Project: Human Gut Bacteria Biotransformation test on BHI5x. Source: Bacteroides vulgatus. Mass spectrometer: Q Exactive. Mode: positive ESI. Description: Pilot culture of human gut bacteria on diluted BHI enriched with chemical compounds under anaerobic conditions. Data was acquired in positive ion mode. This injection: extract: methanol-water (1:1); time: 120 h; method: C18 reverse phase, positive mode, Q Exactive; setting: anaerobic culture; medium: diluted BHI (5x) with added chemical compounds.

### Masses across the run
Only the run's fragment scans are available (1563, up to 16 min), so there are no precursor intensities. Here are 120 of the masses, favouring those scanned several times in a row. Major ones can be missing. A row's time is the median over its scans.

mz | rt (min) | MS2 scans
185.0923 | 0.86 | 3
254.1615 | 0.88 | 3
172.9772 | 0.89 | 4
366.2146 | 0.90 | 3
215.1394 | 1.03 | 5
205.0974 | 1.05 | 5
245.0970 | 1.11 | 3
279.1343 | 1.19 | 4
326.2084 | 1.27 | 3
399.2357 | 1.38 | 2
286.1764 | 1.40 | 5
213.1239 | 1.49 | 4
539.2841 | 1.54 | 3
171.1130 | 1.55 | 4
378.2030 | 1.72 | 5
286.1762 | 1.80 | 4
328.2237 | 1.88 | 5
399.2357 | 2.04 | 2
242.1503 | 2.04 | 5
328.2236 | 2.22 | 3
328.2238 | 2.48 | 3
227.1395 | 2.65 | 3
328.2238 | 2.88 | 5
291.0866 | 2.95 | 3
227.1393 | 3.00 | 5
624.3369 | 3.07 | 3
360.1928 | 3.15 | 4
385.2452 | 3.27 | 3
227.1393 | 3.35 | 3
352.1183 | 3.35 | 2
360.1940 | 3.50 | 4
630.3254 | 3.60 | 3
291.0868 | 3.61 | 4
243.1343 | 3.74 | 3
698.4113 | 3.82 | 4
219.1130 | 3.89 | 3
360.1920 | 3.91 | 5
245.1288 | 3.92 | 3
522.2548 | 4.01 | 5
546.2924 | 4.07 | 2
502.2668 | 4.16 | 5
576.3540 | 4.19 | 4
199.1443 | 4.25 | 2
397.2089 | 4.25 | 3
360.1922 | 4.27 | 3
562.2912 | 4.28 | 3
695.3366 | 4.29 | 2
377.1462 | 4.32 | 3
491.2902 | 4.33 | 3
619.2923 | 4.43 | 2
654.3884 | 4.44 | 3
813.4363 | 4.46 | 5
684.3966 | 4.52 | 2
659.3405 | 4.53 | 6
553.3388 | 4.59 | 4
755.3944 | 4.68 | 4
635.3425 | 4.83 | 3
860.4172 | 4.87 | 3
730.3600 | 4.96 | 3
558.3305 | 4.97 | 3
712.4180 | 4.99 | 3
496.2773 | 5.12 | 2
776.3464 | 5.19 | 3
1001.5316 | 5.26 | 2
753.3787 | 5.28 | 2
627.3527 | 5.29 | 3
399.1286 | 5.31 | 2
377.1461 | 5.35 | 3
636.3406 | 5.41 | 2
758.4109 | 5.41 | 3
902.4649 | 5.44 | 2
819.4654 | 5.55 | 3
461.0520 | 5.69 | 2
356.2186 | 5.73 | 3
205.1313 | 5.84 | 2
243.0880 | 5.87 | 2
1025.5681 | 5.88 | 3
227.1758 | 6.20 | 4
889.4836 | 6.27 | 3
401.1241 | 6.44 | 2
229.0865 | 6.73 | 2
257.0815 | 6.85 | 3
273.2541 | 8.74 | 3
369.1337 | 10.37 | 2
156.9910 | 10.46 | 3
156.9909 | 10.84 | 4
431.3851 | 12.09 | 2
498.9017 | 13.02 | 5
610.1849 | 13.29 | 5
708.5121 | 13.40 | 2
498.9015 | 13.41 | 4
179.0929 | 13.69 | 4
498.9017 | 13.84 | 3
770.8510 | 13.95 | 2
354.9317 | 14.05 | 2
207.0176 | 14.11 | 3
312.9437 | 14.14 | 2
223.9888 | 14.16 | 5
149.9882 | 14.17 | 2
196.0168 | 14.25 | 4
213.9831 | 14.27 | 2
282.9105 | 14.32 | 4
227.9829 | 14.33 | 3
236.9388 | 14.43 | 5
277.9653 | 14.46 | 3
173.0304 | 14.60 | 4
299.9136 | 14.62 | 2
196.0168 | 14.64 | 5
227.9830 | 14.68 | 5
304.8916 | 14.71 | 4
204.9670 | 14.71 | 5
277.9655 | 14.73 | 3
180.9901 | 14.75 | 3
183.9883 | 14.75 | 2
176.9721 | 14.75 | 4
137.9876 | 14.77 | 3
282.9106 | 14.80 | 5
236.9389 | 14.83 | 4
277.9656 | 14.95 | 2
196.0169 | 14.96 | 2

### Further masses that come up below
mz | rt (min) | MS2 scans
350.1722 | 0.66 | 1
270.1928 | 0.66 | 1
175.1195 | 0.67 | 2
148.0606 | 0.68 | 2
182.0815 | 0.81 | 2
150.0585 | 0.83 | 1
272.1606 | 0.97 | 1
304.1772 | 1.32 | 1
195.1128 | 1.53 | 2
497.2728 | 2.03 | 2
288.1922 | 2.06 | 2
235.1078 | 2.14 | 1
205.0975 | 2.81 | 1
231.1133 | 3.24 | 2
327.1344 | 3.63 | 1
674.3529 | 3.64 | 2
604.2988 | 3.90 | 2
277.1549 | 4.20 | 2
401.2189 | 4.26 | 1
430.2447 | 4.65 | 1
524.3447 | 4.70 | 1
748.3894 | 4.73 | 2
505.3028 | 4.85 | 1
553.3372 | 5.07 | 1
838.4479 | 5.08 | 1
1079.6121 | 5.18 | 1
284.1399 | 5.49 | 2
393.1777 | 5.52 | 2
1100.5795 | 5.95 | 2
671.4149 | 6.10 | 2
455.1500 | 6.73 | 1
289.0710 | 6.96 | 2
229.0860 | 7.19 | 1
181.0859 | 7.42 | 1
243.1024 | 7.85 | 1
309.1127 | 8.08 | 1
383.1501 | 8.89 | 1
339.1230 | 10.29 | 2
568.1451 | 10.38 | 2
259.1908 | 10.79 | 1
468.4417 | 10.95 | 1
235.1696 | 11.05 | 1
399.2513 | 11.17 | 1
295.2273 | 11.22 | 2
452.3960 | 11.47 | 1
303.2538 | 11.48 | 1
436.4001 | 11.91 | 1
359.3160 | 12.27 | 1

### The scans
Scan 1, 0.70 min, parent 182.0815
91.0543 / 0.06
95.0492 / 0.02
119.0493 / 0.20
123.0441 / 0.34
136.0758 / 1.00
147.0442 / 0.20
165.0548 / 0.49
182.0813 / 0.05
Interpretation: Neutral formula C9H11NO3 ([M+H]+); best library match Tyrosine, SMILES NC(Cc1ccc(O)cc1)C(=O)O. Belongs to Carboxylic acids and derivatives.
Peaks:
91.0543 = C7H7+ (C2H5NO3 lost)
95.0492 = C6H7O+ (C3H5NO2 lost)
119.0493 = C8H7O+ (CH5NO2 lost)
123.0441 = C7H7O2+ (C2H5NO lost)
136.0758 = C8H10NO+ (CH2O2 lost)
147.0442 = C9H7O2+ (H2O + NH3 lost)
165.0548 = C9H9O3+ (NH3 lost)
182.0813 = C9H12NO3+ (precursor)

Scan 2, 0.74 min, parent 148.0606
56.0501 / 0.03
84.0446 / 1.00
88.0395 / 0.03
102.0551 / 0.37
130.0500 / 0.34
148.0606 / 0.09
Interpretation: Level 2: glutamic acid | C5H9NO4 | [M+H]+ | NC(CCC(=O)O)C(=O)O. Class: Organic acids and derivatives > Carboxylic acids and derivatives.
Peaks:
56.0501 = C3H6N+ (C2H4O4 lost)
84.0446 = C4H6NO+ (CH2O2 + H2O lost)
102.0551 = C4H8NO2+ (CH2O2 lost)
130.0500 = C5H8NO3+ (H2O lost)
148.0606 = C5H10NO4+ (precursor)

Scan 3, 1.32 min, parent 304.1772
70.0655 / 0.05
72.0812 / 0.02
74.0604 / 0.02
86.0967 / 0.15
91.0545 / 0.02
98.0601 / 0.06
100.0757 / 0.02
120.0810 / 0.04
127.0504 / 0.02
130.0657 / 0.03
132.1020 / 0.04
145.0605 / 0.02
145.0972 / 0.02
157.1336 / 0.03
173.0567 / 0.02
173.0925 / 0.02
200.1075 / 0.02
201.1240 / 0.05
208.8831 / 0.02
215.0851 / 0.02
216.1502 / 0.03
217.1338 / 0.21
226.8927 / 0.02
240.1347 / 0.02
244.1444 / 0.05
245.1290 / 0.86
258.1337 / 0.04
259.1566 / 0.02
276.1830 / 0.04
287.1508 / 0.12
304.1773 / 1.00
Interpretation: Likely N=C(N)NCCCC1NC(=O)C(Cc2ccccc2)NC1=O or a close isomer (C15H21N5O2, [M+H]+). Confidence 0.73. Class: Carboxylic acids and derivatives.
Peaks:
70.0655 = C4H8N+
86.0967 = C5H12N+
98.0601 = C5H8NO+
120.0810 = C8H10N+
132.1020 = C6H14NO2+
217.1338 = C13H17N2O+ (C2H5N3O lost)
244.1444 = C14H18N3O+ (CH4N2O lost)
245.1290 = C14H17N2O2+ (CH5N3 lost)
276.1830 = C14H22N5O+ (CO lost)
287.1508 = C15H19N4O2+ (NH3 lost)
304.1773 = C15H22N5O2+ (precursor)

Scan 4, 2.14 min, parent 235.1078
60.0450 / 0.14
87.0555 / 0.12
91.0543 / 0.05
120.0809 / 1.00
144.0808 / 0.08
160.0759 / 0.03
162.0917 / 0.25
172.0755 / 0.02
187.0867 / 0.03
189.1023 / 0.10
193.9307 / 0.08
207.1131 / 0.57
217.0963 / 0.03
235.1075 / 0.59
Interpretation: Tentatively CYCLO(-PHE-SER), O=C1NC(Cc2ccccc2)C(=O)NC1CO or a related isomer (C12H14N2O3, [M+H]+). Confidence 0.63. Class: Carboxylic acids and derivatives.
Peaks:
60.0450 = C2H6NO+
87.0555 = C3H7N2O+
91.0543 = C7H7+
120.0809 = C8H10N+
144.0808 = C10H10N+ (C2H5NO3 lost)
162.0917 = C10H12NO+ (C2H3NO2 lost)
189.1023 = C11H13N2O+ (CH2O2 lost)
207.1131 = C11H15N2O2+ (CO lost)
235.1075 = C12H15N2O3+ (precursor)

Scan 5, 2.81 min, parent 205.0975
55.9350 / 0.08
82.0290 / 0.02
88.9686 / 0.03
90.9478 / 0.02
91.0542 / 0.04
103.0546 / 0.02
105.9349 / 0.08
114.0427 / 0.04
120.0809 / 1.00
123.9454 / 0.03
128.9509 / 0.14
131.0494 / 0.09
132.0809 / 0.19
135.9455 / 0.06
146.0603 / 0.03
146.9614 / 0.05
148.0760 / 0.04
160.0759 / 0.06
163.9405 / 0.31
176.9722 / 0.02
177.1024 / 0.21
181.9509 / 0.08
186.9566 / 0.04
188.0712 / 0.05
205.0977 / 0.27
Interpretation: Tentatively O=C1CNC(=O)C(Cc2ccccc2)N1 or a related isomer (C11H12N2O2, [M+H]+). Confidence 0.55. Class: Carboxylic acids and derivatives.
Peaks:
91.0542 = C7H7+
120.0809 = C8H10N+ (C3H3NO2 lost)
131.0494 = C9H7O+ (C2H6N2O lost)
132.0809 = C9H10N+ (C2H3NO2 lost)
148.0760 = C9H10NO+ (C2H3NO lost)
160.0759 = C10H10NO+ (CH3NO lost)
177.1024 = C10H13N2O+ (CO lost)
188.0712 = C11H10NO2+ (NH3 lost)
205.0977 = C11H13N2O2+ (precursor)

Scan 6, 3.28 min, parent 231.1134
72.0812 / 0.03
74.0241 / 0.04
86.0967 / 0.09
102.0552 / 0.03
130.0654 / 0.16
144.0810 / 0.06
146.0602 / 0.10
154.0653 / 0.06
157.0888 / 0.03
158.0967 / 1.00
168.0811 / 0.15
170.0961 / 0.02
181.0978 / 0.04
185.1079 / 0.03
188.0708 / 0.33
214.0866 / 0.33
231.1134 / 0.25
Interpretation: [M+H]+ of Tetrahydroharman-3-carboxylic acid (C13H14N2O2); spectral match. CC1NC(C(=O)O)Cc2c1[nH]c1ccccc21. Compound class: Alkaloids and derivatives > Harmala alkaloids.
Peaks:
74.0241 = C2H4NO2+
102.0552 = C4H8NO2+
130.0654 = C9H8N+ indolylmethyl (quinolinium)
144.0810 = C10H10N+ (C3H5NO2 lost)
146.0602 = C9H8NO+ (C4H7NO lost)
154.0653 = C11H8N+ (C2H7NO2 lost)
158.0967 = C11H12N+ (C2H3NO2 lost)
168.0811 = C12H10N+ (CH5NO2 lost)
170.0961 = C12H12N+ (CH3NO2 lost)
185.1079 = C12H13N2+ (CH2O2 lost)
188.0708 = C11H10NO2+ (C2H5N lost)
214.0866 = C13H12NO2+ (NH3 lost)
231.1134 = C13H15N2O2+ (precursor)

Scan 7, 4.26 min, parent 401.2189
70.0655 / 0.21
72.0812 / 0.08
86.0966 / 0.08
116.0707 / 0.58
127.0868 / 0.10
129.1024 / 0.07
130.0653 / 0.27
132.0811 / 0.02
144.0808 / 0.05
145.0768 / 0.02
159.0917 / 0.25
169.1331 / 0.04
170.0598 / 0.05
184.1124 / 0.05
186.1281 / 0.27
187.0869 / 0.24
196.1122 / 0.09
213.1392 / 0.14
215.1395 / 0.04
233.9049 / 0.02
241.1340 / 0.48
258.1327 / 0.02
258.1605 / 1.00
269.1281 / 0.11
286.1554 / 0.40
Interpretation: Likely CC(C)C(NC(=O)C(N)Cc1c[nH]c2ccccc12)C(=O)N1CCCC1C(=O)O or a close isomer (C21H28N4O4, [M+H]+). Confidence 0.77. Class: Carboxylic acids and derivatives.
Peaks:
70.0655 = C4H8N+
72.0812 = C4H10N+
86.0966 = C5H12N+
116.0707 = C5H10NO2+
127.0868 = C6H11N2O+
129.1024 = C6H13N2O+
130.0653 = C9H8N+
144.0808 = C10H10N+
159.0917 = C10H11N2+
170.0598 = C11H8NO+
184.1124 = C13H14N+
186.1281 = C13H16N+
187.0869 = C11H11N2O+
196.1122 = C14H14N+
213.1392 = C14H17N2+
215.1395 = C10H19N2O3+
241.1340 = C15H17N2O+
258.1605 = C15H20N3O+
269.1281 = C16H17N2O2+
286.1554 = C16H20N3O2+

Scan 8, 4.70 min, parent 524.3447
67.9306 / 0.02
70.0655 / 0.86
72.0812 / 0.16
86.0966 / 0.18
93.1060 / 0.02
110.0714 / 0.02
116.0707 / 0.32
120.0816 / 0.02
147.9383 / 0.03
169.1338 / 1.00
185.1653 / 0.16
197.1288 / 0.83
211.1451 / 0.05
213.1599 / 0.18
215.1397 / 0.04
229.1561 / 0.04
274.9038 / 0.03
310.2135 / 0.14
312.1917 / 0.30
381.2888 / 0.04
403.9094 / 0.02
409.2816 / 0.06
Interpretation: Tentatively CC(C)CC(NC(=O)C(N)C(C)C)C(=O)N1CCCC1C(=O)NC(C(=O)N1CCCC1C(=O)O)C(C)C or a related isomer (C26H45N5O6, [M+H]+). Confidence 0.61. Class: Polypeptides.
Peaks:
70.0655 = C4H8N+
72.0812 = C4H10N+
86.0966 = C5H12N+
116.0707 = C5H10NO2+
169.1338 = C9H17N2O+
185.1653 = C10H21N2O+
197.1288 = C10H17N2O2+
211.1451 = C11H19N2O2+
213.1599 = C11H21N2O2+
310.2135 = C16H28N3O3+
312.1917 = C15H26N3O4+
409.2816 = C21H37N4O4+

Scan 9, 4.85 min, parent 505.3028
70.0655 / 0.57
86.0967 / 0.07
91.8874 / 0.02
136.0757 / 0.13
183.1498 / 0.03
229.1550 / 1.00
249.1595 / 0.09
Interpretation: Tentatively CCC(C)C(NC(=O)C1CCCN1C(=O)C(NC(=O)C(N)Cc1ccc(O)cc1)C(C)CC)C(=O)O or a related isomer (C26H40N4O6, [M+H]+). Confidence 0.53.
Peaks:
70.0655 = C4H8N+
86.0967 = C5H12N+
136.0757 = C8H10NO+
229.1550 = C11H21N2O3+
249.1595 = C14H21N2O2+

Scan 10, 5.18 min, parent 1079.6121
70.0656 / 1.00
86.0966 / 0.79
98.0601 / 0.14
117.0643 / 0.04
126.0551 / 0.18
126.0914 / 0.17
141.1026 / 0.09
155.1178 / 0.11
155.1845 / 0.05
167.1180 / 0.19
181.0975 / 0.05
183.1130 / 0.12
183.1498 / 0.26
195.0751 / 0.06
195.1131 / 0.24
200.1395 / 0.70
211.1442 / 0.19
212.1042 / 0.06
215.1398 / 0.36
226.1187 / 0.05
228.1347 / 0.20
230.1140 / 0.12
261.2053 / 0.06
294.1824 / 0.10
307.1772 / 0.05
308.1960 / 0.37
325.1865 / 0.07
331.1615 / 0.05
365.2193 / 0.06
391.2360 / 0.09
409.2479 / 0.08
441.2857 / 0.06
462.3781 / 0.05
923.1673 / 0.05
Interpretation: Tentatively CCC(C)C(NC(=O)C(N)CC(N)=O)C(=O)N1CCCC1C(=O)N1CCCC1C(=O)NC(CC(C)C)C(=O)NC(C(=O)NC(CCC(N)=O)C(=O)NC(C(=O)N1CCCC1C(=O)NC(C(=O)O)C(C)C)C(C)O)C(C)O or a related isomer (C49H82N12O15, [M+H]+). Confidence 0.52.
Peaks:
70.0656 = C4H8N+
86.0966 = C5H12N+
98.0601 = C5H8NO+
126.0551 = C6H8NO2+
126.0914 = C7H12NO+
141.1026 = C7H13N2O+
155.1178 = C8H15N2O+
167.1180 = C9H15N2O+
181.0975 = C9H13N2O2+
183.1130 = C9H15N2O2+
183.1498 = C10H19N2O+
195.1131 = C10H15N2O2+
200.1395 = C9H18N3O2+
211.1442 = C11H19N2O2+
212.1042 = C9H14N3O3+
215.1398 = C10H19N2O3+
226.1187 = C10H16N3O3+
228.1347 = C10H18N3O3+
230.1140 = C9H16N3O4+
294.1824 = C15H24N3O3+
307.1772 = C15H23N4O3+
308.1960 = C14H24N6O2+•
331.1615 = C13H23N4O6+
391.2360 = C21H27N8+
Candidates for C49H82N12O15 [M+H]+, with the chance of each:
CCC(C)C(NC(=O)C(N)CC(N)=O)C(=O)N1CCCC1C(=O)N1CCCC1C(=O)NC(CC(C)C)C(=O)NC(C(=O)NC(CCC(N)=O)C(=O)NC(C(=O)N1CCCC1C(=O)NC(C(=O)O)C(C)C)C(C)O)C(C)O: 0.25
none of these: 0.75

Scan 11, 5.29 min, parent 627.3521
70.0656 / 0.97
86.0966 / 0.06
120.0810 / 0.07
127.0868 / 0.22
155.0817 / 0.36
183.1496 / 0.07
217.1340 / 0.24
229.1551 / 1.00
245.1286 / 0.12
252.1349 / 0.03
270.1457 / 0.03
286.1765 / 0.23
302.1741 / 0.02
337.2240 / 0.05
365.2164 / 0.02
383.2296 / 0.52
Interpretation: Likely Isoleucine, L-prolyl-phenylalanyl-prolylglycyl-prolyl-, CCC(C)C(NC(=O)C1CCCN1C(=O)CNC(=O)C1CCCN1C(=O)C(Cc1ccccc1)NC(=O)C1CCCN1)C(=O)O or a close isomer (C32H46N6O7, [M+H]+). Confidence 0.74. Class: Polypeptides.
Peaks:
70.0656 = C4H8N+
86.0966 = C5H12N+
120.0810 = C8H10N+
127.0868 = C6H11N2O+
155.0817 = C7H11N2O2+
183.1496 = C10H19N2O+
217.1340 = C13H17N2O+
229.1551 = C11H21N2O3+
245.1286 = C14H17N2O2+
286.1765 = C13H24N3O4+
337.2240 = C17H29N4O3+
383.2296 = C18H31N4O5+

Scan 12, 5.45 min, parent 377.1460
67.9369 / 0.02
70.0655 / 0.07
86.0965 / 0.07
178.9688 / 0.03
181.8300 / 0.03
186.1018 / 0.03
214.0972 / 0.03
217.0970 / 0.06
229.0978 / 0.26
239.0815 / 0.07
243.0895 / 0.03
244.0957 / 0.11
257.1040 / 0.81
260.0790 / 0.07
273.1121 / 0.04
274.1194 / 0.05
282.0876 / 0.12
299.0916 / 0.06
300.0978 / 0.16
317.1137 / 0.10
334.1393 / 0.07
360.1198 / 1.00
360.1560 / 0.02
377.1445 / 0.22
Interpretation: [M+H]+ of C17H20N4O6, probably Riboflavin, Cc1cc2nc3c(=O)[nH]c(=O)nc-3n(CC(O)C(O)C(O)CO)c2cc1C. Confidence 0.83. Class: Pteridines and derivatives.
Peaks:
70.0655 = C4H8N+
86.0965 = C5H12N+
217.0970 = C12H13N2O2+
229.0978 = C13H13N2O2+
239.0815 = C14H11N2O2+
244.0957 = C12H12N4O2+•
257.1040 = C13H13N4O2+ from *Cn1c2nc(=O)[nH]c(=O)c-2nc2cc(C)c(C)cc21
274.1194 = C14H16N3O3+
282.0876 = C15H12N3O3+
300.0978 = C15H14N3O4+ (C2H7NO2 lost)
317.1137 = C16H17N2O5+ (CH4N2O lost)
334.1393 = C16H20N3O5+ (HNCO lost)
360.1198 = C17H18N3O6+ (NH3 lost)
377.1445 = C17H21N4O6+ (precursor)
Candidates for C17H20N4O6 [M+H]+, with the chance of each:
Riboflavin, Cc1cc2nc3c(=O)[nH]c(=O)nc-3n(CC(O)C(O)C(O)CO)c2cc1C: 0.83
none of these: 0.17

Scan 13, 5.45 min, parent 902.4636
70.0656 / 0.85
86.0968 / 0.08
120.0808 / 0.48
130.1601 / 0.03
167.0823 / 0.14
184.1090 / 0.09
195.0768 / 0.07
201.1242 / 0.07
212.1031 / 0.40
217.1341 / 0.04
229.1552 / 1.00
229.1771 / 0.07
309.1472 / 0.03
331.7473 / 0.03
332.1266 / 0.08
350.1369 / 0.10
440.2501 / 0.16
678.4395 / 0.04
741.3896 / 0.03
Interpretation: Tentatively CCC(C)C(NC(=O)C1CCCN1C(=O)C(CC(N)=O)NC(=O)C1CCCN1C(=O)C(NC(=O)C(CC(=O)O)NC(=O)C(CO)NC(=O)C(N)Cc1ccccc1)C(C)CC)C(=O)O or a related isomer (C42H63N9O13, [M+H]+). Confidence 0.51. Class: Peptidomimetics.
Peaks:
70.0656 = C4H8N+
86.0968 = C5H12N+
120.0808 = C8H10N+
167.0823 = C8H11N2O2+
184.1090 = C8H14N3O2+
195.0768 = C9H11N2O3+
201.1242 = C9H17N2O3+
212.1031 = C9H14N3O3+
229.1552 = C11H21N2O3+
229.1771 = C9H21N6O+
332.1266 = C17H14N7O+
350.1369 = C17H16N7O2+
Candidates for C42H63N9O13 [M+H]+, with the chance of each:
CCC(C)C(NC(=O)C1CCCN1C(=O)C(CC(N)=O)NC(=O)C1CCCN1C(=O)C(NC(=O)C(CC(=O)O)NC(=O)C(CO)NC(=O)C(N)Cc1ccccc1)C(C)CC)C(=O)O: 0.28
CCC(C)C(NC(=O)C(CC(=O)O)NC(=O)C(CO)NC(=O)C(N)Cc1ccccc1)C(=O)N1CCCC1C(=O)NC(CC(N)=O)C(=O)N1CCCC1C(=O)NC(CC(C)C)C(=O)O (in silico): 0.03
none of these: 0.69

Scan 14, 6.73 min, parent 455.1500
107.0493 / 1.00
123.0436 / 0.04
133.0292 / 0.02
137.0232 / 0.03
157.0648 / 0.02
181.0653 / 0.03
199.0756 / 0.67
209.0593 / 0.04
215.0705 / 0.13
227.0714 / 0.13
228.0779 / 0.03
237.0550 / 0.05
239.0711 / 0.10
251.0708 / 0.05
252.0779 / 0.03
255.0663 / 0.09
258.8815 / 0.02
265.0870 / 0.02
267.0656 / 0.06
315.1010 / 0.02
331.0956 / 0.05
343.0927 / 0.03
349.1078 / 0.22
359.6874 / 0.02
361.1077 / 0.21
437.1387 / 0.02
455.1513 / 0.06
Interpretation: Putatively epsilon-viniferin (C28H22O6, [M+H]+): Oc1ccc(C=Cc2cc(O)cc3c2C(c2cc(O)cc(O)c2)C(c2ccc(O)cc2)O3)cc1. Class: Phenylpropanoids and polyketides / 2-arylbenzofuran flavonoids.
Peaks:
107.0493 = C7H7O+
123.0436 = C7H7O2+
137.0232 = C7H5O3+
199.0756 = C13H11O2+
215.0705 = C13H11O3+
227.0714 = C14H11O3+
239.0711 = C15H11O3+
251.0708 = C16H11O3+
255.0663 = C15H11O4+
267.0656 = C16H11O4+
349.1078 = C21H17O5+
361.1077 = C22H17O5+ (C6H6O lost)
455.1513 = C28H23O6+ (precursor)

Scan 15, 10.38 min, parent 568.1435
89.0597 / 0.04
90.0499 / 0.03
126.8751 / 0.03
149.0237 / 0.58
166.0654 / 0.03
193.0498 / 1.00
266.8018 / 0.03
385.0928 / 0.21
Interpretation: Tentatively O=C(O)c1ccc(C(=O)OCCOC(=O)c2ccc(C(=O)OCCOC(=O)c3ccc(C(=O)O)cc3)cc2)cc1 or a related isomer (C28H22O12, [M+NH4]+). Confidence 0.51. Class: Carboxylic acids and derivatives.
Peaks:
149.0237 = C8H5O3+
193.0498 = C10H9O4+
385.0928 = C20H17O8+
Candidates for C28H22O12 [M+NH4]+, with the chance of each:
O=C(O)c1ccc(C(=O)OCCOC(=O)c2ccc(C(=O)OCCOC(=O)c3ccc(C(=O)O)cc3)cc2)cc1: 0.35
O=C(O)c1ccccc1C(=O)OCCOC(=O)c1ccccc1C(=O)OCCOC(=O)c1ccccc1C(=O)O (in silico): 0.04
none of these: 0.61

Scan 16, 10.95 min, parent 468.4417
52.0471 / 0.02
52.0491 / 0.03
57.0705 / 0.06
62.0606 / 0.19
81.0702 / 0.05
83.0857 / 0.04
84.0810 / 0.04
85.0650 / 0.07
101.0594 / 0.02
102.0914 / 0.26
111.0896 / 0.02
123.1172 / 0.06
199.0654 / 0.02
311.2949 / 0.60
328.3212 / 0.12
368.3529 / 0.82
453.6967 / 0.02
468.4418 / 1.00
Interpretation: Likely CCCCCCCCCCCCCCCCCC(=O)OCCN1C(C)(C)CC(O)CC1(C)C or a close isomer (C29H57NO3, [M+H]+). Confidence 0.72. Class: Fatty Acyls.
Peaks:
57.0705 = C4H9+
62.0606 = C2H8NO+
81.0702 = C6H9+
83.0857 = C6H11+
84.0810 = C5H10N+
85.0650 = C5H9O+
102.0914 = C5H12NO+
123.1172 = C9H15+
311.2949 = C20H39O2+
328.3212 = C20H42NO2+
368.3529 = C23H46NO2+
468.4418 = C29H58NO3+ (precursor)

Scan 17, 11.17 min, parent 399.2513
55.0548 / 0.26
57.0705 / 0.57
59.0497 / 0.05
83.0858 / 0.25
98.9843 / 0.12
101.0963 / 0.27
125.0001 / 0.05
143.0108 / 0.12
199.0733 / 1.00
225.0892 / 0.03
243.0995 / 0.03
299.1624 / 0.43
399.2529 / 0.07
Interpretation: Tri(butoxyethyl)phosphate, CCCCOCCOP(=O)(OCCOCCCC)OCCOCCCC; C18H39O7P, [M+H]+. No standard was run. Confidence 0.97. Class: Organic phosphoric acids and derivatives.
Peaks:
55.0548 = C4H7+
57.0705 = C4H9+ from *CCCC
59.0497 = C3H7O+
83.0858 = C6H11+
98.9843 = H4O4P+
101.0963 = C6H13O+ from *CCOCCCC
125.0001 = C2H6O4P+
143.0108 = C2H8O5P+
199.0733 = C6H16O5P+
299.1624 = C12H28O6P+ from *OP(=O)(OCCOCCCC)OCCOCCCC
399.2529 = C18H40O7P+ (precursor)
Candidates for C18H39O7P [M+H]+, with the chance of each:
Tri(butoxyethyl)phosphate, CCCCOCCOP(=O)(OCCOCCCC)OCCOCCCC: 0.97
none of these: 0.03

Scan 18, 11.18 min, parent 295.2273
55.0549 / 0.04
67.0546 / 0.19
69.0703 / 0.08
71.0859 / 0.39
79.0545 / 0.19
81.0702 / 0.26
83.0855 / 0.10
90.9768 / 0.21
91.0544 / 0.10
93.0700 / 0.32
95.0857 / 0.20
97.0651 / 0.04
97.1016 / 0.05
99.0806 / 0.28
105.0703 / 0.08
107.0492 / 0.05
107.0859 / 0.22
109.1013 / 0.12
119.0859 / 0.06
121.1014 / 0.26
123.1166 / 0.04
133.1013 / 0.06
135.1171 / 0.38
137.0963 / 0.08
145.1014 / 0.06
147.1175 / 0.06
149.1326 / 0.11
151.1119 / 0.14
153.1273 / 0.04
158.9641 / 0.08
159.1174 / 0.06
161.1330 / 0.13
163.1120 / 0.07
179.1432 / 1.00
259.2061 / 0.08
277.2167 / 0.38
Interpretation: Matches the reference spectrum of FA 18:3;O: C18H30O3, ion [M+H]+. Belongs to fatty acid.
Peaks:
55.0549 = C4H7+
67.0546 = C5H7+
69.0703 = C5H9+
71.0859 = C5H11+
79.0545 = C6H7+
81.0702 = C6H9+
83.0855 = C6H11+
91.0544 = C7H7+
93.0700 = C7H9+
95.0857 = C7H11+
97.0651 = C6H9O+
97.1016 = C7H13+
99.0806 = C6H11O+
105.0703 = C8H9+
107.0492 = C7H7O+
107.0859 = C8H11+
109.1013 = C8H13+
119.0859 = C9H11+
121.1014 = C9H13+
123.1166 = C9H15+
133.1013 = C10H13+
135.1171 = C10H15+
137.0963 = C9H13O+
145.1014 = C11H13+
147.1175 = C11H15+
149.1326 = C11H17+
151.1119 = C10H15O+
159.1174 = C12H15+
161.1330 = C12H17+
163.1120 = C11H15O+
179.1432 = C12H19O+
277.2167 = C18H29O2+ (H2O lost)

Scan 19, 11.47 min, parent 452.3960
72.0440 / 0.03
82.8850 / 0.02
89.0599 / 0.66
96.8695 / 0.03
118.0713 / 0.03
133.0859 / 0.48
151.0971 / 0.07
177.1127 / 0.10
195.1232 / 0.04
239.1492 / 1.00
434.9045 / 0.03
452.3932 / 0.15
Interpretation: Likely CCCCCCCCCCCCCCOCCOCCOCCOCCOCCO or a close isomer (C24H50O6, [M+NH4]+). Confidence 0.74. Class: Organooxygen compounds.
Peaks:
151.0971 = C6H15O4+
195.1232 = C8H19O5+
239.1492 = C10H23O6+
452.3932 = C24H54NO6+ (precursor)

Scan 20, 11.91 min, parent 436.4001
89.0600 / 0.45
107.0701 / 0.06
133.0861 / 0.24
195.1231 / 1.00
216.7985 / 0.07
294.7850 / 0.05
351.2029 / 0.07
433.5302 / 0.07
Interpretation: Tentatively 2-[2-[2-(2-hexadecoxyethoxy)ethoxy]ethoxy]ethanol, CCCCCCCCCCCCCCCCOCCOCCOCCOCCO or a related isomer (C24H50O5, [M+NH4]+). Confidence 0.51. Class: Organooxygen compounds.
Peaks:
107.0701 = C4H11O3+
195.1231 = C8H19O5+

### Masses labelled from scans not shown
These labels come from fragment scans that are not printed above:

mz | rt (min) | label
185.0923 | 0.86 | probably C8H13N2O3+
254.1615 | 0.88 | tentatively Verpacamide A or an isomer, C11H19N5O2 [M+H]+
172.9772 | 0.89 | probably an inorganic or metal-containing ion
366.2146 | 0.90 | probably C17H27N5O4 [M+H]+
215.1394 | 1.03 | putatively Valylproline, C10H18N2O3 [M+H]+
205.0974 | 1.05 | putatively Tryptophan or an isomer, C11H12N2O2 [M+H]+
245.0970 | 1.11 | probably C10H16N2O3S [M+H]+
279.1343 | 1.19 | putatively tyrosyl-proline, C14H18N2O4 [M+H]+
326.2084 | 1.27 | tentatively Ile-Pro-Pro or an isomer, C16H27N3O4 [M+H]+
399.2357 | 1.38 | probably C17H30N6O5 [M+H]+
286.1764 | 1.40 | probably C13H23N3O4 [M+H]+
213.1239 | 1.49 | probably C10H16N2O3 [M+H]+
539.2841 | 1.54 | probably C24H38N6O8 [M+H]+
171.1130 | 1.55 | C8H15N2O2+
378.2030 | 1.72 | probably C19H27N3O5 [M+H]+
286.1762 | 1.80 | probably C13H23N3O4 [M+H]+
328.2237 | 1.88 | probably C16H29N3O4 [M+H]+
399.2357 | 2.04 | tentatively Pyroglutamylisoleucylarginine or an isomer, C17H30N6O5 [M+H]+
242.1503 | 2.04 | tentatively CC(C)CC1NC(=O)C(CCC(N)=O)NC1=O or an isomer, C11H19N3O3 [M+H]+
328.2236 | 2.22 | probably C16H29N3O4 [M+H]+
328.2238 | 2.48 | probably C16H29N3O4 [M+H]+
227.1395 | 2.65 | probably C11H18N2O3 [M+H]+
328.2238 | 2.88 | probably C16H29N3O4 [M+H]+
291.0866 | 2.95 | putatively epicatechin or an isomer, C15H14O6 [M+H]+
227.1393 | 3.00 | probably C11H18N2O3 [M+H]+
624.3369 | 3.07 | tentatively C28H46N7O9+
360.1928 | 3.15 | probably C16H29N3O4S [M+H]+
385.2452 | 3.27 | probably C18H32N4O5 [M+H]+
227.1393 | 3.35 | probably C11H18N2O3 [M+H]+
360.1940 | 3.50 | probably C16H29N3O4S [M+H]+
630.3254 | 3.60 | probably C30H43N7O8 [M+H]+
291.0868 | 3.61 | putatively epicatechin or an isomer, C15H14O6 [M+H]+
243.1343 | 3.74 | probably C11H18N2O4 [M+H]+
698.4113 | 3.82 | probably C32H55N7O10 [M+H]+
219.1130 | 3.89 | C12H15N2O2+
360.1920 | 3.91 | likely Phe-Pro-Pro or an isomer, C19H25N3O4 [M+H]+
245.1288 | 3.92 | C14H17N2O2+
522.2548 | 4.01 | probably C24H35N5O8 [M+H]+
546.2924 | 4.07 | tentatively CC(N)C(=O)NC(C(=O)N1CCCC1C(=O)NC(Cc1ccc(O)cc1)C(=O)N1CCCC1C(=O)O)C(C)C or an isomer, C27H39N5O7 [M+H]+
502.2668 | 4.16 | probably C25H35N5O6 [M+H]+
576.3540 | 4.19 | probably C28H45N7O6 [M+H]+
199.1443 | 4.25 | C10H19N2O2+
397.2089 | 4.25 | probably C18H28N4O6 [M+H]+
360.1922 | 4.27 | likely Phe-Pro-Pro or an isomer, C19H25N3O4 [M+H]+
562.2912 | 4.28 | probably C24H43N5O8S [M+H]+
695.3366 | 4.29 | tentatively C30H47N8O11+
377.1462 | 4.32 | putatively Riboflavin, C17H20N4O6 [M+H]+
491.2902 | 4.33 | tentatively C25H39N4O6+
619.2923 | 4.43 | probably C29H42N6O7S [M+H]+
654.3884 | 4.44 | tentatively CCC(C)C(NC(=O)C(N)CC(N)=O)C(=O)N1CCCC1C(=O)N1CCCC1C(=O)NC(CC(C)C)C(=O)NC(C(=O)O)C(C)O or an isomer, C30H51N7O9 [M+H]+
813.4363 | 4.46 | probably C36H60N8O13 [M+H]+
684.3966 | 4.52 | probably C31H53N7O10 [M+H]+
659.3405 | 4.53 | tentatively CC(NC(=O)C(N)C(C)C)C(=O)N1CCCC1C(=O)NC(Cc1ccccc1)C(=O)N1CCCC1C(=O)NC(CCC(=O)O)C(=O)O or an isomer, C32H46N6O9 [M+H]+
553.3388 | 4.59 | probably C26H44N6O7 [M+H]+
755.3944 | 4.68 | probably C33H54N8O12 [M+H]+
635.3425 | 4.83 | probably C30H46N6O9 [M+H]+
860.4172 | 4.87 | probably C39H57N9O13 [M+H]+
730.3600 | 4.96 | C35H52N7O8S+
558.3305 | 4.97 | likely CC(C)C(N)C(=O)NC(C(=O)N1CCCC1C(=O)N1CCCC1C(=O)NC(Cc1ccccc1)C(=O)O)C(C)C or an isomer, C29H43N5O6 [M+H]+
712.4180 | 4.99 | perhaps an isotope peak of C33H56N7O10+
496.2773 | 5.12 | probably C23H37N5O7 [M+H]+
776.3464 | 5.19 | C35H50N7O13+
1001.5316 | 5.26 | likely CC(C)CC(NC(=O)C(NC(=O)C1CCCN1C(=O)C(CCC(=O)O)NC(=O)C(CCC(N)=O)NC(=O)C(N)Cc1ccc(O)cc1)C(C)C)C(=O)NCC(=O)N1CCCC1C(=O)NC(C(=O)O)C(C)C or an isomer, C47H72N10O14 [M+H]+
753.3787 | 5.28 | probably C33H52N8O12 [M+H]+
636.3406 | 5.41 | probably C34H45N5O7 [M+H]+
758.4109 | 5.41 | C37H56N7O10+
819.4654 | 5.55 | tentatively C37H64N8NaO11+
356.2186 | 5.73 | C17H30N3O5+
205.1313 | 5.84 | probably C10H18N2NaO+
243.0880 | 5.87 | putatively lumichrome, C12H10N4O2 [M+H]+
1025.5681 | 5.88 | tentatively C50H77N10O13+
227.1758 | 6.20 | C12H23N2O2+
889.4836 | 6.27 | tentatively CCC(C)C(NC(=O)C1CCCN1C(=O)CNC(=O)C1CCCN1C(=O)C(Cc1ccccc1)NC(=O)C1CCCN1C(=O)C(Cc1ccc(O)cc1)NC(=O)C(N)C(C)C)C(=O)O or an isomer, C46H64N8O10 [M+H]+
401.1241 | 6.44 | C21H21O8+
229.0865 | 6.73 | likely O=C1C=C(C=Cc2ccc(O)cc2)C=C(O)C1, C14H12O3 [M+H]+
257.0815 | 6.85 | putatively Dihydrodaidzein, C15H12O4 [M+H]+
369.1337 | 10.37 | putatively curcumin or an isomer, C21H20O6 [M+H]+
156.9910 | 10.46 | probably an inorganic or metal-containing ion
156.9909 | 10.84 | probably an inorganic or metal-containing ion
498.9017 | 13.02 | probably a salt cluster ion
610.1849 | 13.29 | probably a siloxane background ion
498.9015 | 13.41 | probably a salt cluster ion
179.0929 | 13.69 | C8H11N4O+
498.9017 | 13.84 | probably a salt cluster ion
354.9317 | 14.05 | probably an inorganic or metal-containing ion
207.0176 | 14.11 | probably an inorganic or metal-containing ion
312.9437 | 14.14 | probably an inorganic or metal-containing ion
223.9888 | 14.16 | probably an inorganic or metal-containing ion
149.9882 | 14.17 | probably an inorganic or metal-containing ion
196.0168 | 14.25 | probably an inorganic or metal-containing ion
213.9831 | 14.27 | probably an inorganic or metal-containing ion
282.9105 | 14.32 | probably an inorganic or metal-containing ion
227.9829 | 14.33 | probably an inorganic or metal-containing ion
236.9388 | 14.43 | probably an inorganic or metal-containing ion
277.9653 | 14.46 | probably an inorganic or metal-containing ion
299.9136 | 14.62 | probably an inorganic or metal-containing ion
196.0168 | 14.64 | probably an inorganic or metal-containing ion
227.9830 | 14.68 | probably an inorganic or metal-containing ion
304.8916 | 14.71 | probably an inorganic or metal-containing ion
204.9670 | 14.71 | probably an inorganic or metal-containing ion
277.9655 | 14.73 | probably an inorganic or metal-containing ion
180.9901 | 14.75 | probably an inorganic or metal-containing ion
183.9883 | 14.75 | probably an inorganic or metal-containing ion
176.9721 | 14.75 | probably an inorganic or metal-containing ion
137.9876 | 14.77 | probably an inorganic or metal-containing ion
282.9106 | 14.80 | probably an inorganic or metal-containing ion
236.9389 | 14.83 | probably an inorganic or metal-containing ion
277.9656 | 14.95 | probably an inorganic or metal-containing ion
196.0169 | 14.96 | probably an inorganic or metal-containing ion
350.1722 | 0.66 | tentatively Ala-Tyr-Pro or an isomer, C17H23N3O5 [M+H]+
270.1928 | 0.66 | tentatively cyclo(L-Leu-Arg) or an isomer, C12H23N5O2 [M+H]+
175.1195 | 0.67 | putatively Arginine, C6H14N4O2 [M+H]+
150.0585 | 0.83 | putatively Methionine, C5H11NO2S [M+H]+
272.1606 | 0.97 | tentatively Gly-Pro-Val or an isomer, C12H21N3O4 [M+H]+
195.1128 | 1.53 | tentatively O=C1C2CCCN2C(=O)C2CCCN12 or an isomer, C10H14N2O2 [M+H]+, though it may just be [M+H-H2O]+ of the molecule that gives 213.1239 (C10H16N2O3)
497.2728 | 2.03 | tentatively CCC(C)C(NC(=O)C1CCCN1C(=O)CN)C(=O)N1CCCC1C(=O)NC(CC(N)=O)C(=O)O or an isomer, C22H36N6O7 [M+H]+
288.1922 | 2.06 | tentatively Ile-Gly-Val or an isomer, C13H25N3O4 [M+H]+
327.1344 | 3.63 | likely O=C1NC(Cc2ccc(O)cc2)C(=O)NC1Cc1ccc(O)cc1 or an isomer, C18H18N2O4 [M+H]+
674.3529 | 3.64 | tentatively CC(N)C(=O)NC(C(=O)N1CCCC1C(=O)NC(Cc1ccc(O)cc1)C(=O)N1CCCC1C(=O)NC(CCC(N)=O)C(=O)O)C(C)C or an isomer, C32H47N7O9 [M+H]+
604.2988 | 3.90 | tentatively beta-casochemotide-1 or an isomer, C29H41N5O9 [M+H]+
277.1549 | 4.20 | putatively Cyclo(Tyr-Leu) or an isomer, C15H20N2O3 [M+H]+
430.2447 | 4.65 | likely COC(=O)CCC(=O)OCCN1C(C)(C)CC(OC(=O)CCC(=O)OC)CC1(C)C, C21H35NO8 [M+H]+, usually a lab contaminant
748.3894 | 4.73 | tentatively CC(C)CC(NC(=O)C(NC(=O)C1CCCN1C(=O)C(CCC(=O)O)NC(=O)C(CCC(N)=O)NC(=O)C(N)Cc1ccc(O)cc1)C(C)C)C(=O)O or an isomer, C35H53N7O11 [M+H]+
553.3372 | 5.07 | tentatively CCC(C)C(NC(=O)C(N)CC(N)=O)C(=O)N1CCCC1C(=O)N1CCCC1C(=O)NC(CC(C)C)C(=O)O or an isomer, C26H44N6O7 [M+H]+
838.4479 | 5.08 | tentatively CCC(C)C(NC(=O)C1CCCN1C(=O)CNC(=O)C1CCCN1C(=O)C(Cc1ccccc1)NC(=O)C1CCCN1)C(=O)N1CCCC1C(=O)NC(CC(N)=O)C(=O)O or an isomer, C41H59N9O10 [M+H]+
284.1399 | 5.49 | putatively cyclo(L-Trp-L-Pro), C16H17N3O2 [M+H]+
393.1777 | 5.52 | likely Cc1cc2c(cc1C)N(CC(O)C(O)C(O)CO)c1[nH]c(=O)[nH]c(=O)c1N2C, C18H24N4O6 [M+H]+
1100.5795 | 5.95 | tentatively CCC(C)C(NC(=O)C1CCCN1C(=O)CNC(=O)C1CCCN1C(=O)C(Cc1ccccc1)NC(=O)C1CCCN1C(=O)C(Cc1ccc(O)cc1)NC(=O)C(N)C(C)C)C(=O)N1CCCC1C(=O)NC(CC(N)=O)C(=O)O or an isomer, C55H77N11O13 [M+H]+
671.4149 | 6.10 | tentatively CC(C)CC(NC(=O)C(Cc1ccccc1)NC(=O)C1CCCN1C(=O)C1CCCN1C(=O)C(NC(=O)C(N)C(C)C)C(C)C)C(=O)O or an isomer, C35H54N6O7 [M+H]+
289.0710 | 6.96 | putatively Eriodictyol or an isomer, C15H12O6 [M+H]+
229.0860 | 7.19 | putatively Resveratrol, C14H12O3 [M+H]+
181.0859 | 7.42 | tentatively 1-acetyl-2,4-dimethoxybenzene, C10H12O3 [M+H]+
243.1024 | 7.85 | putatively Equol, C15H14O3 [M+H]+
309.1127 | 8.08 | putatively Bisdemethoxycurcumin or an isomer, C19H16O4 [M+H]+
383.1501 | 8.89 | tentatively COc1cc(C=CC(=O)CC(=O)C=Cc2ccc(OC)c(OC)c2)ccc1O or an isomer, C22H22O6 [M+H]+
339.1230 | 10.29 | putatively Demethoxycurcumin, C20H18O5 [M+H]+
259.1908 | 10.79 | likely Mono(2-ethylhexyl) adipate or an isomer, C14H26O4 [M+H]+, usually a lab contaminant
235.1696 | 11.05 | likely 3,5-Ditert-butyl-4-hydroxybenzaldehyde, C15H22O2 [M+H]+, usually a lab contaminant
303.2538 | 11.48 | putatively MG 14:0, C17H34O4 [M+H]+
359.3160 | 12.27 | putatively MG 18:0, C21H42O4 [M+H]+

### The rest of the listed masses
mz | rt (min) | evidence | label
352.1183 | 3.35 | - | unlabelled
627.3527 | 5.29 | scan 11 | likely Isoleucine, L-prolyl-phenylalanyl-prolylglycyl-prolyl- or an isomer, C32H46N6O7 [M+H]+
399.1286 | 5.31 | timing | probably [M+Na]+ of the molecule that gives 377.1461 (likely Riboflavin)
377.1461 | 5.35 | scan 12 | likely Riboflavin, C17H20N4O6 [M+H]+
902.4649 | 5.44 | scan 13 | tentatively CCC(C)C(NC(=O)C1CCCN1C(=O)C(CC(N)=O)NC(=O)C1CCCN1C(=O)C(NC(=O)C(CC(=O)O)NC(=O)C(CO)NC(=O)C(N)Cc1ccccc1)C(C)CC)C(=O)O or an isomer, C42H63N9O13 [M+H]+
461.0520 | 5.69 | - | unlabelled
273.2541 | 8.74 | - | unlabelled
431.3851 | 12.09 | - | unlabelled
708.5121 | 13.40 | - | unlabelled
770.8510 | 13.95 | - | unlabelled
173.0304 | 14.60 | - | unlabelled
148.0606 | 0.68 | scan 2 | putatively glutamic acid, C5H9NO4 [M+H]+
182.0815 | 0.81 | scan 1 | putatively Tyrosine, C9H11NO3 [M+H]+
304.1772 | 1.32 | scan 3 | likely N=C(N)NCCCC1NC(=O)C(Cc2ccccc2)NC1=O or an isomer, C15H21N5O2 [M+H]+
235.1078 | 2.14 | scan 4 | tentatively CYCLO(-PHE-SER) or an isomer, C12H14N2O3 [M+H]+
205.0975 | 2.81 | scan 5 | tentatively O=C1CNC(=O)C(Cc2ccccc2)N1 or an isomer, C11H12N2O2 [M+H]+
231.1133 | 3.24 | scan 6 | putatively Tetrahydroharman-3-carboxylic acid, C13H14N2O2 [M+H]+
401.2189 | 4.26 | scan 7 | likely CC(C)C(NC(=O)C(N)Cc1c[nH]c2ccccc12)C(=O)N1CCCC1C(=O)O or an isomer, C21H28N4O4 [M+H]+
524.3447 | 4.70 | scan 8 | tentatively CC(C)CC(NC(=O)C(N)C(C)C)C(=O)N1CCCC1C(=O)NC(C(=O)N1CCCC1C(=O)O)C(C)C or an isomer, C26H45N5O6 [M+H]+
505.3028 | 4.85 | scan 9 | tentatively CCC(C)C(NC(=O)C1CCCN1C(=O)C(NC(=O)C(N)Cc1ccc(O)cc1)C(C)CC)C(=O)O or an isomer, C26H40N4O6 [M+H]+
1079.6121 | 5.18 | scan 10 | tentatively CCC(C)C(NC(=O)C(N)CC(N)=O)C(=O)N1CCCC1C(=O)N1CCCC1C(=O)NC(CC(C)C)C(=O)NC(C(=O)NC(CCC(N)=O)C(=O)NC(C(=O)N1CCCC1C(=O)NC(C(=O)O)C(C)C)C(C)O)C(C)O or an isomer, C49H82N12O15 [M+H]+
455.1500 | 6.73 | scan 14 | putatively epsilon-viniferin, C28H22O6 [M+H]+
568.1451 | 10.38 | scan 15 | tentatively O=C(O)c1ccc(C(=O)OCCOC(=O)c2ccc(C(=O)OCCOC(=O)c3ccc(C(=O)O)cc3)cc2)cc1 or an isomer, C28H22O12 [M+NH4]+, usually a lab contaminant
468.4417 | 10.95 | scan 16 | likely CCCCCCCCCCCCCCCCCC(=O)OCCN1C(C)(C)CC(O)CC1(C)C or an isomer, C29H57NO3 [M+H]+, usually a lab contaminant
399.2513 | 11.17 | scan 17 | Tri(butoxyethyl)phosphate, C18H39O7P [M+H]+, usually a lab contaminant
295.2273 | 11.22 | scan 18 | putatively FA 18:3;O, C18H30O3 [M+H]+
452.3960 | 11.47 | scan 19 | likely CCCCCCCCCCCCCCOCCOCCOCCOCCOCCO or an isomer, C24H50O6 [M+NH4]+, usually a lab contaminant
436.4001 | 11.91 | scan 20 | tentatively 2-[2-[2-(2-hexadecoxyethoxy)ethoxy]ethoxy]ethanol or an isomer, C24H50O5 [M+NH4]+, usually a lab contaminant

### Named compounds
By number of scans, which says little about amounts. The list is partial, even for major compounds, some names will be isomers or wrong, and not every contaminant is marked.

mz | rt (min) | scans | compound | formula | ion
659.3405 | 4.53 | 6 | tentatively CC(NC(=O)C(N)C(C)C)C(=O)N1CCCC1C(=O)NC(Cc1ccccc1)C(=O)N1CCCC1C(=O)NC(CCC(=O)O)C(=O)O or an isomer | C32H46N6O9 | [M+H]+
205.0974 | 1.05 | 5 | putatively Tryptophan or an isomer | C11H12N2O2 | [M+H]+
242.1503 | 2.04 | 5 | tentatively CC(C)CC1NC(=O)C(CCC(N)=O)NC1=O or an isomer | C11H19N3O3 | [M+H]+
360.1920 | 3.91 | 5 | likely Phe-Pro-Pro or an isomer | C19H25N3O4 | [M+H]+
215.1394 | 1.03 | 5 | putatively Valylproline | C10H18N2O3 | [M+H]+
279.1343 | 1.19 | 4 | putatively tyrosyl-proline | C14H18N2O4 | [M+H]+
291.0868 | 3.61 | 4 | putatively epicatechin or an isomer | C15H14O6 | [M+H]+
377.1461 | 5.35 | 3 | likely Riboflavin | C17H20N4O6 | [M+H]+
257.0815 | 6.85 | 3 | putatively Dihydrodaidzein | C15H12O4 | [M+H]+
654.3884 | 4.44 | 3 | tentatively CCC(C)C(NC(=O)C(N)CC(N)=O)C(=O)N1CCCC1C(=O)N1CCCC1C(=O)NC(CC(C)C)C(=O)NC(C(=O)O)C(C)O or an isomer | C30H51N7O9 | [M+H]+
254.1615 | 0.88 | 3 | tentatively Verpacamide A or an isomer | C11H19N5O2 | [M+H]+
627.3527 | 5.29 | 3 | likely Isoleucine, L-prolyl-phenylalanyl-prolylglycyl-prolyl- or an isomer | C32H46N6O7 | [M+H]+
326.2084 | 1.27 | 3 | tentatively Ile-Pro-Pro or an isomer | C16H27N3O4 | [M+H]+
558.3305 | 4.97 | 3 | likely CC(C)C(N)C(=O)NC(C(=O)N1CCCC1C(=O)N1CCCC1C(=O)NC(Cc1ccccc1)C(=O)O)C(C)C or an isomer | C29H43N5O6 | [M+H]+
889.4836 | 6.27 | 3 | tentatively CCC(C)C(NC(=O)C1CCCN1C(=O)CNC(=O)C1CCCN1C(=O)C(Cc1ccccc1)NC(=O)C1CCCN1C(=O)C(Cc1ccc(O)cc1)NC(=O)C(N)C(C)C)C(=O)O or an isomer | C46H64N8O10 | [M+H]+
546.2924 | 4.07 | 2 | tentatively CC(N)C(=O)NC(C(=O)N1CCCC1C(=O)NC(Cc1ccc(O)cc1)C(=O)N1CCCC1C(=O)O)C(C)C or an isomer | C27H39N5O7 | [M+H]+
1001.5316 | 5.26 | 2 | likely CC(C)CC(NC(=O)C(NC(=O)C1CCCN1C(=O)C(CCC(=O)O)NC(=O)C(CCC(N)=O)NC(=O)C(N)Cc1ccc(O)cc1)C(C)C)C(=O)NCC(=O)N1CCCC1C(=O)NC(C(=O)O)C(C)C or an isomer | C47H72N10O14 | [M+H]+
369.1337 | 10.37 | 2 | putatively curcumin or an isomer | C21H20O6 | [M+H]+
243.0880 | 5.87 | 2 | putatively lumichrome | C12H10N4O2 | [M+H]+
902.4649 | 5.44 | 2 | tentatively CCC(C)C(NC(=O)C1CCCN1C(=O)C(CC(N)=O)NC(=O)C1CCCN1C(=O)C(NC(=O)C(CC(=O)O)NC(=O)C(CO)NC(=O)C(N)Cc1ccccc1)C(C)CC)C(=O)O or an isomer | C42H63N9O13 | [M+H]+
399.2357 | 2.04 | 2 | tentatively Pyroglutamylisoleucylarginine or an isomer | C17H30N6O5 | [M+H]+
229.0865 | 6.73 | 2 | likely O=C1C=C(C=Cc2ccc(O)cc2)C=C(O)C1 | C14H12O3 | [M+H]+
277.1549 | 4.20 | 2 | putatively Cyclo(Tyr-Leu) or an isomer | C15H20N2O3 | [M+H]+
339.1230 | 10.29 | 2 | putatively Demethoxycurcumin | C20H18O5 | [M+H]+
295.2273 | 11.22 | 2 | putatively FA 18:3;O | C18H30O3 | [M+H]+
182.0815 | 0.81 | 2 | putatively Tyrosine | C9H11NO3 | [M+H]+
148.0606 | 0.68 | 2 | putatively glutamic acid | C5H9NO4 | [M+H]+
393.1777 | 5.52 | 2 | likely Cc1cc2c(cc1C)N(CC(O)C(O)C(O)CO)c1[nH]c(=O)[nH]c(=O)c1N2C | C18H24N4O6 | [M+H]+
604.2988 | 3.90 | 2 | tentatively beta-casochemotide-1 or an isomer | C29H41N5O9 | [M+H]+
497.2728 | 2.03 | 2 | tentatively CCC(C)C(NC(=O)C1CCCN1C(=O)CN)C(=O)N1CCCC1C(=O)NC(CC(N)=O)C(=O)O or an isomer | C22H36N6O7 | [M+H]+
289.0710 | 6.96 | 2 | putatively Eriodictyol or an isomer | C15H12O6 | [M+H]+
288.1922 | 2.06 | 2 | tentatively Ile-Gly-Val or an isomer | C13H25N3O4 | [M+H]+
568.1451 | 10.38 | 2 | tentatively O=C(O)c1ccc(C(=O)OCCOC(=O)c2ccc(C(=O)OCCOC(=O)c3ccc(C(=O)O)cc3)cc2)cc1 or an isomer, usually a lab contaminant | C28H22O12 | [M+NH4]+
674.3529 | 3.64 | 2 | tentatively CC(N)C(=O)NC(C(=O)N1CCCC1C(=O)NC(Cc1ccc(O)cc1)C(=O)N1CCCC1C(=O)NC(CCC(N)=O)C(=O)O)C(C)C or an isomer | C32H47N7O9 | [M+H]+
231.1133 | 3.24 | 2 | putatively Tetrahydroharman-3-carboxylic acid | C13H14N2O2 | [M+H]+
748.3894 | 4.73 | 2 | tentatively CC(C)CC(NC(=O)C(NC(=O)C1CCCN1C(=O)C(CCC(=O)O)NC(=O)C(CCC(N)=O)NC(=O)C(N)Cc1ccc(O)cc1)C(C)C)C(=O)O or an isomer | C35H53N7O11 | [M+H]+
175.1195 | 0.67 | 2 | putatively Arginine | C6H14N4O2 | [M+H]+
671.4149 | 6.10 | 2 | tentatively CC(C)CC(NC(=O)C(Cc1ccccc1)NC(=O)C1CCCN1C(=O)C1CCCN1C(=O)C(NC(=O)C(N)C(C)C)C(C)C)C(=O)O or an isomer | C35H54N6O7 | [M+H]+
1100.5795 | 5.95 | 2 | tentatively CCC(C)C(NC(=O)C1CCCN1C(=O)CNC(=O)C1CCCN1C(=O)C(Cc1ccccc1)NC(=O)C1CCCN1C(=O)C(Cc1ccc(O)cc1)NC(=O)C(N)C(C)C)C(=O)N1CCCC1C(=O)NC(CC(N)=O)C(=O)O or an isomer | C55H77N11O13 | [M+H]+
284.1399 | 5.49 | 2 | putatively cyclo(L-Trp-L-Pro) | C16H17N3O2 | [M+H]+
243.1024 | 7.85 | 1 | putatively Equol | C15H14O3 | [M+H]+
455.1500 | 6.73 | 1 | putatively epsilon-viniferin | C28H22O6 | [M+H]+
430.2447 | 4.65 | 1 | likely COC(=O)CCC(=O)OCCN1C(C)(C)CC(OC(=O)CCC(=O)OC)CC1(C)C, usually a lab contaminant | C21H35NO8 | [M+H]+
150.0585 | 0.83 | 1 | putatively Methionine | C5H11NO2S | [M+H]+
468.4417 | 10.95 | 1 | likely CCCCCCCCCCCCCCCCCC(=O)OCCN1C(C)(C)CC(O)CC1(C)C or an isomer, usually a lab contaminant | C29H57NO3 | [M+H]+
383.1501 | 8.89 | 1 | tentatively COc1cc(C=CC(=O)CC(=O)C=Cc2ccc(OC)c(OC)c2)ccc1O or an isomer | C22H22O6 | [M+H]+
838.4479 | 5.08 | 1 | tentatively CCC(C)C(NC(=O)C1CCCN1C(=O)CNC(=O)C1CCCN1C(=O)C(Cc1ccccc1)NC(=O)C1CCCN1)C(=O)N1CCCC1C(=O)NC(CC(N)=O)C(=O)O or an isomer | C41H59N9O10 | [M+H]+
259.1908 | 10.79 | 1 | likely Mono(2-ethylhexyl) adipate or an isomer, usually a lab contaminant | C14H26O4 | [M+H]+
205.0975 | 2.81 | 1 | tentatively O=C1CNC(=O)C(Cc2ccccc2)N1 or an isomer | C11H12N2O2 | [M+H]+
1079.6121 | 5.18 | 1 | tentatively CCC(C)C(NC(=O)C(N)CC(N)=O)C(=O)N1CCCC1C(=O)N1CCCC1C(=O)NC(CC(C)C)C(=O)NC(C(=O)NC(CCC(N)=O)C(=O)NC(C(=O)N1CCCC1C(=O)NC(C(=O)O)C(C)C)C(C)O)C(C)O or an isomer | C49H82N12O15 | [M+H]+
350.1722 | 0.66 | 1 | tentatively Ala-Tyr-Pro or an isomer | C17H23N3O5 | [M+H]+
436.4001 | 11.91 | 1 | tentatively 2-[2-[2-(2-hexadecoxyethoxy)ethoxy]ethoxy]ethanol or an isomer, usually a lab contaminant | C24H50O5 | [M+NH4]+
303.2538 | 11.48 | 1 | putatively MG 14:0 | C17H34O4 | [M+H]+
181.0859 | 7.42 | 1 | tentatively 1-acetyl-2,4-dimethoxybenzene | C10H12O3 | [M+H]+
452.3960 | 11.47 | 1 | likely CCCCCCCCCCCCCCOCCOCCOCCOCCOCCO or an isomer, usually a lab contaminant | C24H50O6 | [M+NH4]+
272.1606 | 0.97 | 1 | tentatively Gly-Pro-Val or an isomer | C12H21N3O4 | [M+H]+
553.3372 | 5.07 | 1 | tentatively CCC(C)C(NC(=O)C(N)CC(N)=O)C(=O)N1CCCC1C(=O)N1CCCC1C(=O)NC(CC(C)C)C(=O)O or an isomer | C26H44N6O7 | [M+H]+
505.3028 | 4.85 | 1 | tentatively CCC(C)C(NC(=O)C1CCCN1C(=O)C(NC(=O)C(N)Cc1ccc(O)cc1)C(C)CC)C(=O)O or an isomer | C26H40N4O6 | [M+H]+
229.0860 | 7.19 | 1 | putatively Resveratrol | C14H12O3 | [M+H]+
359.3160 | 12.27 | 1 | putatively MG 18:0 | C21H42O4 | [M+H]+
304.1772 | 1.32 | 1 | likely N=C(N)NCCCC1NC(=O)C(Cc2ccccc2)NC1=O or an isomer | C15H21N5O2 | [M+H]+
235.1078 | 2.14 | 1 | tentatively CYCLO(-PHE-SER) or an isomer | C12H14N2O3 | [M+H]+
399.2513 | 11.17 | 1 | Tri(butoxyethyl)phosphate, usually a lab contaminant | C18H39O7P | [M+H]+
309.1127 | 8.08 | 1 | putatively Bisdemethoxycurcumin or an isomer | C19H16O4 | [M+H]+
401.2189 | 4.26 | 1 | likely CC(C)C(NC(=O)C(N)Cc1c[nH]c2ccccc12)C(=O)N1CCCC1C(=O)O or an isomer | C21H28N4O4 | [M+H]+
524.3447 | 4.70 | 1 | tentatively CC(C)CC(NC(=O)C(N)C(C)C)C(=O)N1CCCC1C(=O)NC(C(=O)N1CCCC1C(=O)O)C(C)C or an isomer | C26H45N5O6 | [M+H]+
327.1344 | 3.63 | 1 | likely O=C1NC(Cc2ccc(O)cc2)C(=O)NC1Cc1ccc(O)cc1 or an isomer | C18H18N2O4 | [M+H]+
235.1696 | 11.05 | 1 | likely 3,5-Ditert-butyl-4-hydroxybenzaldehyde, usually a lab contaminant | C15H22O2 | [M+H]+
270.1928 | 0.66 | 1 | tentatively cyclo(L-Leu-Arg) or an isomer | C12H23N5O2 | [M+H]+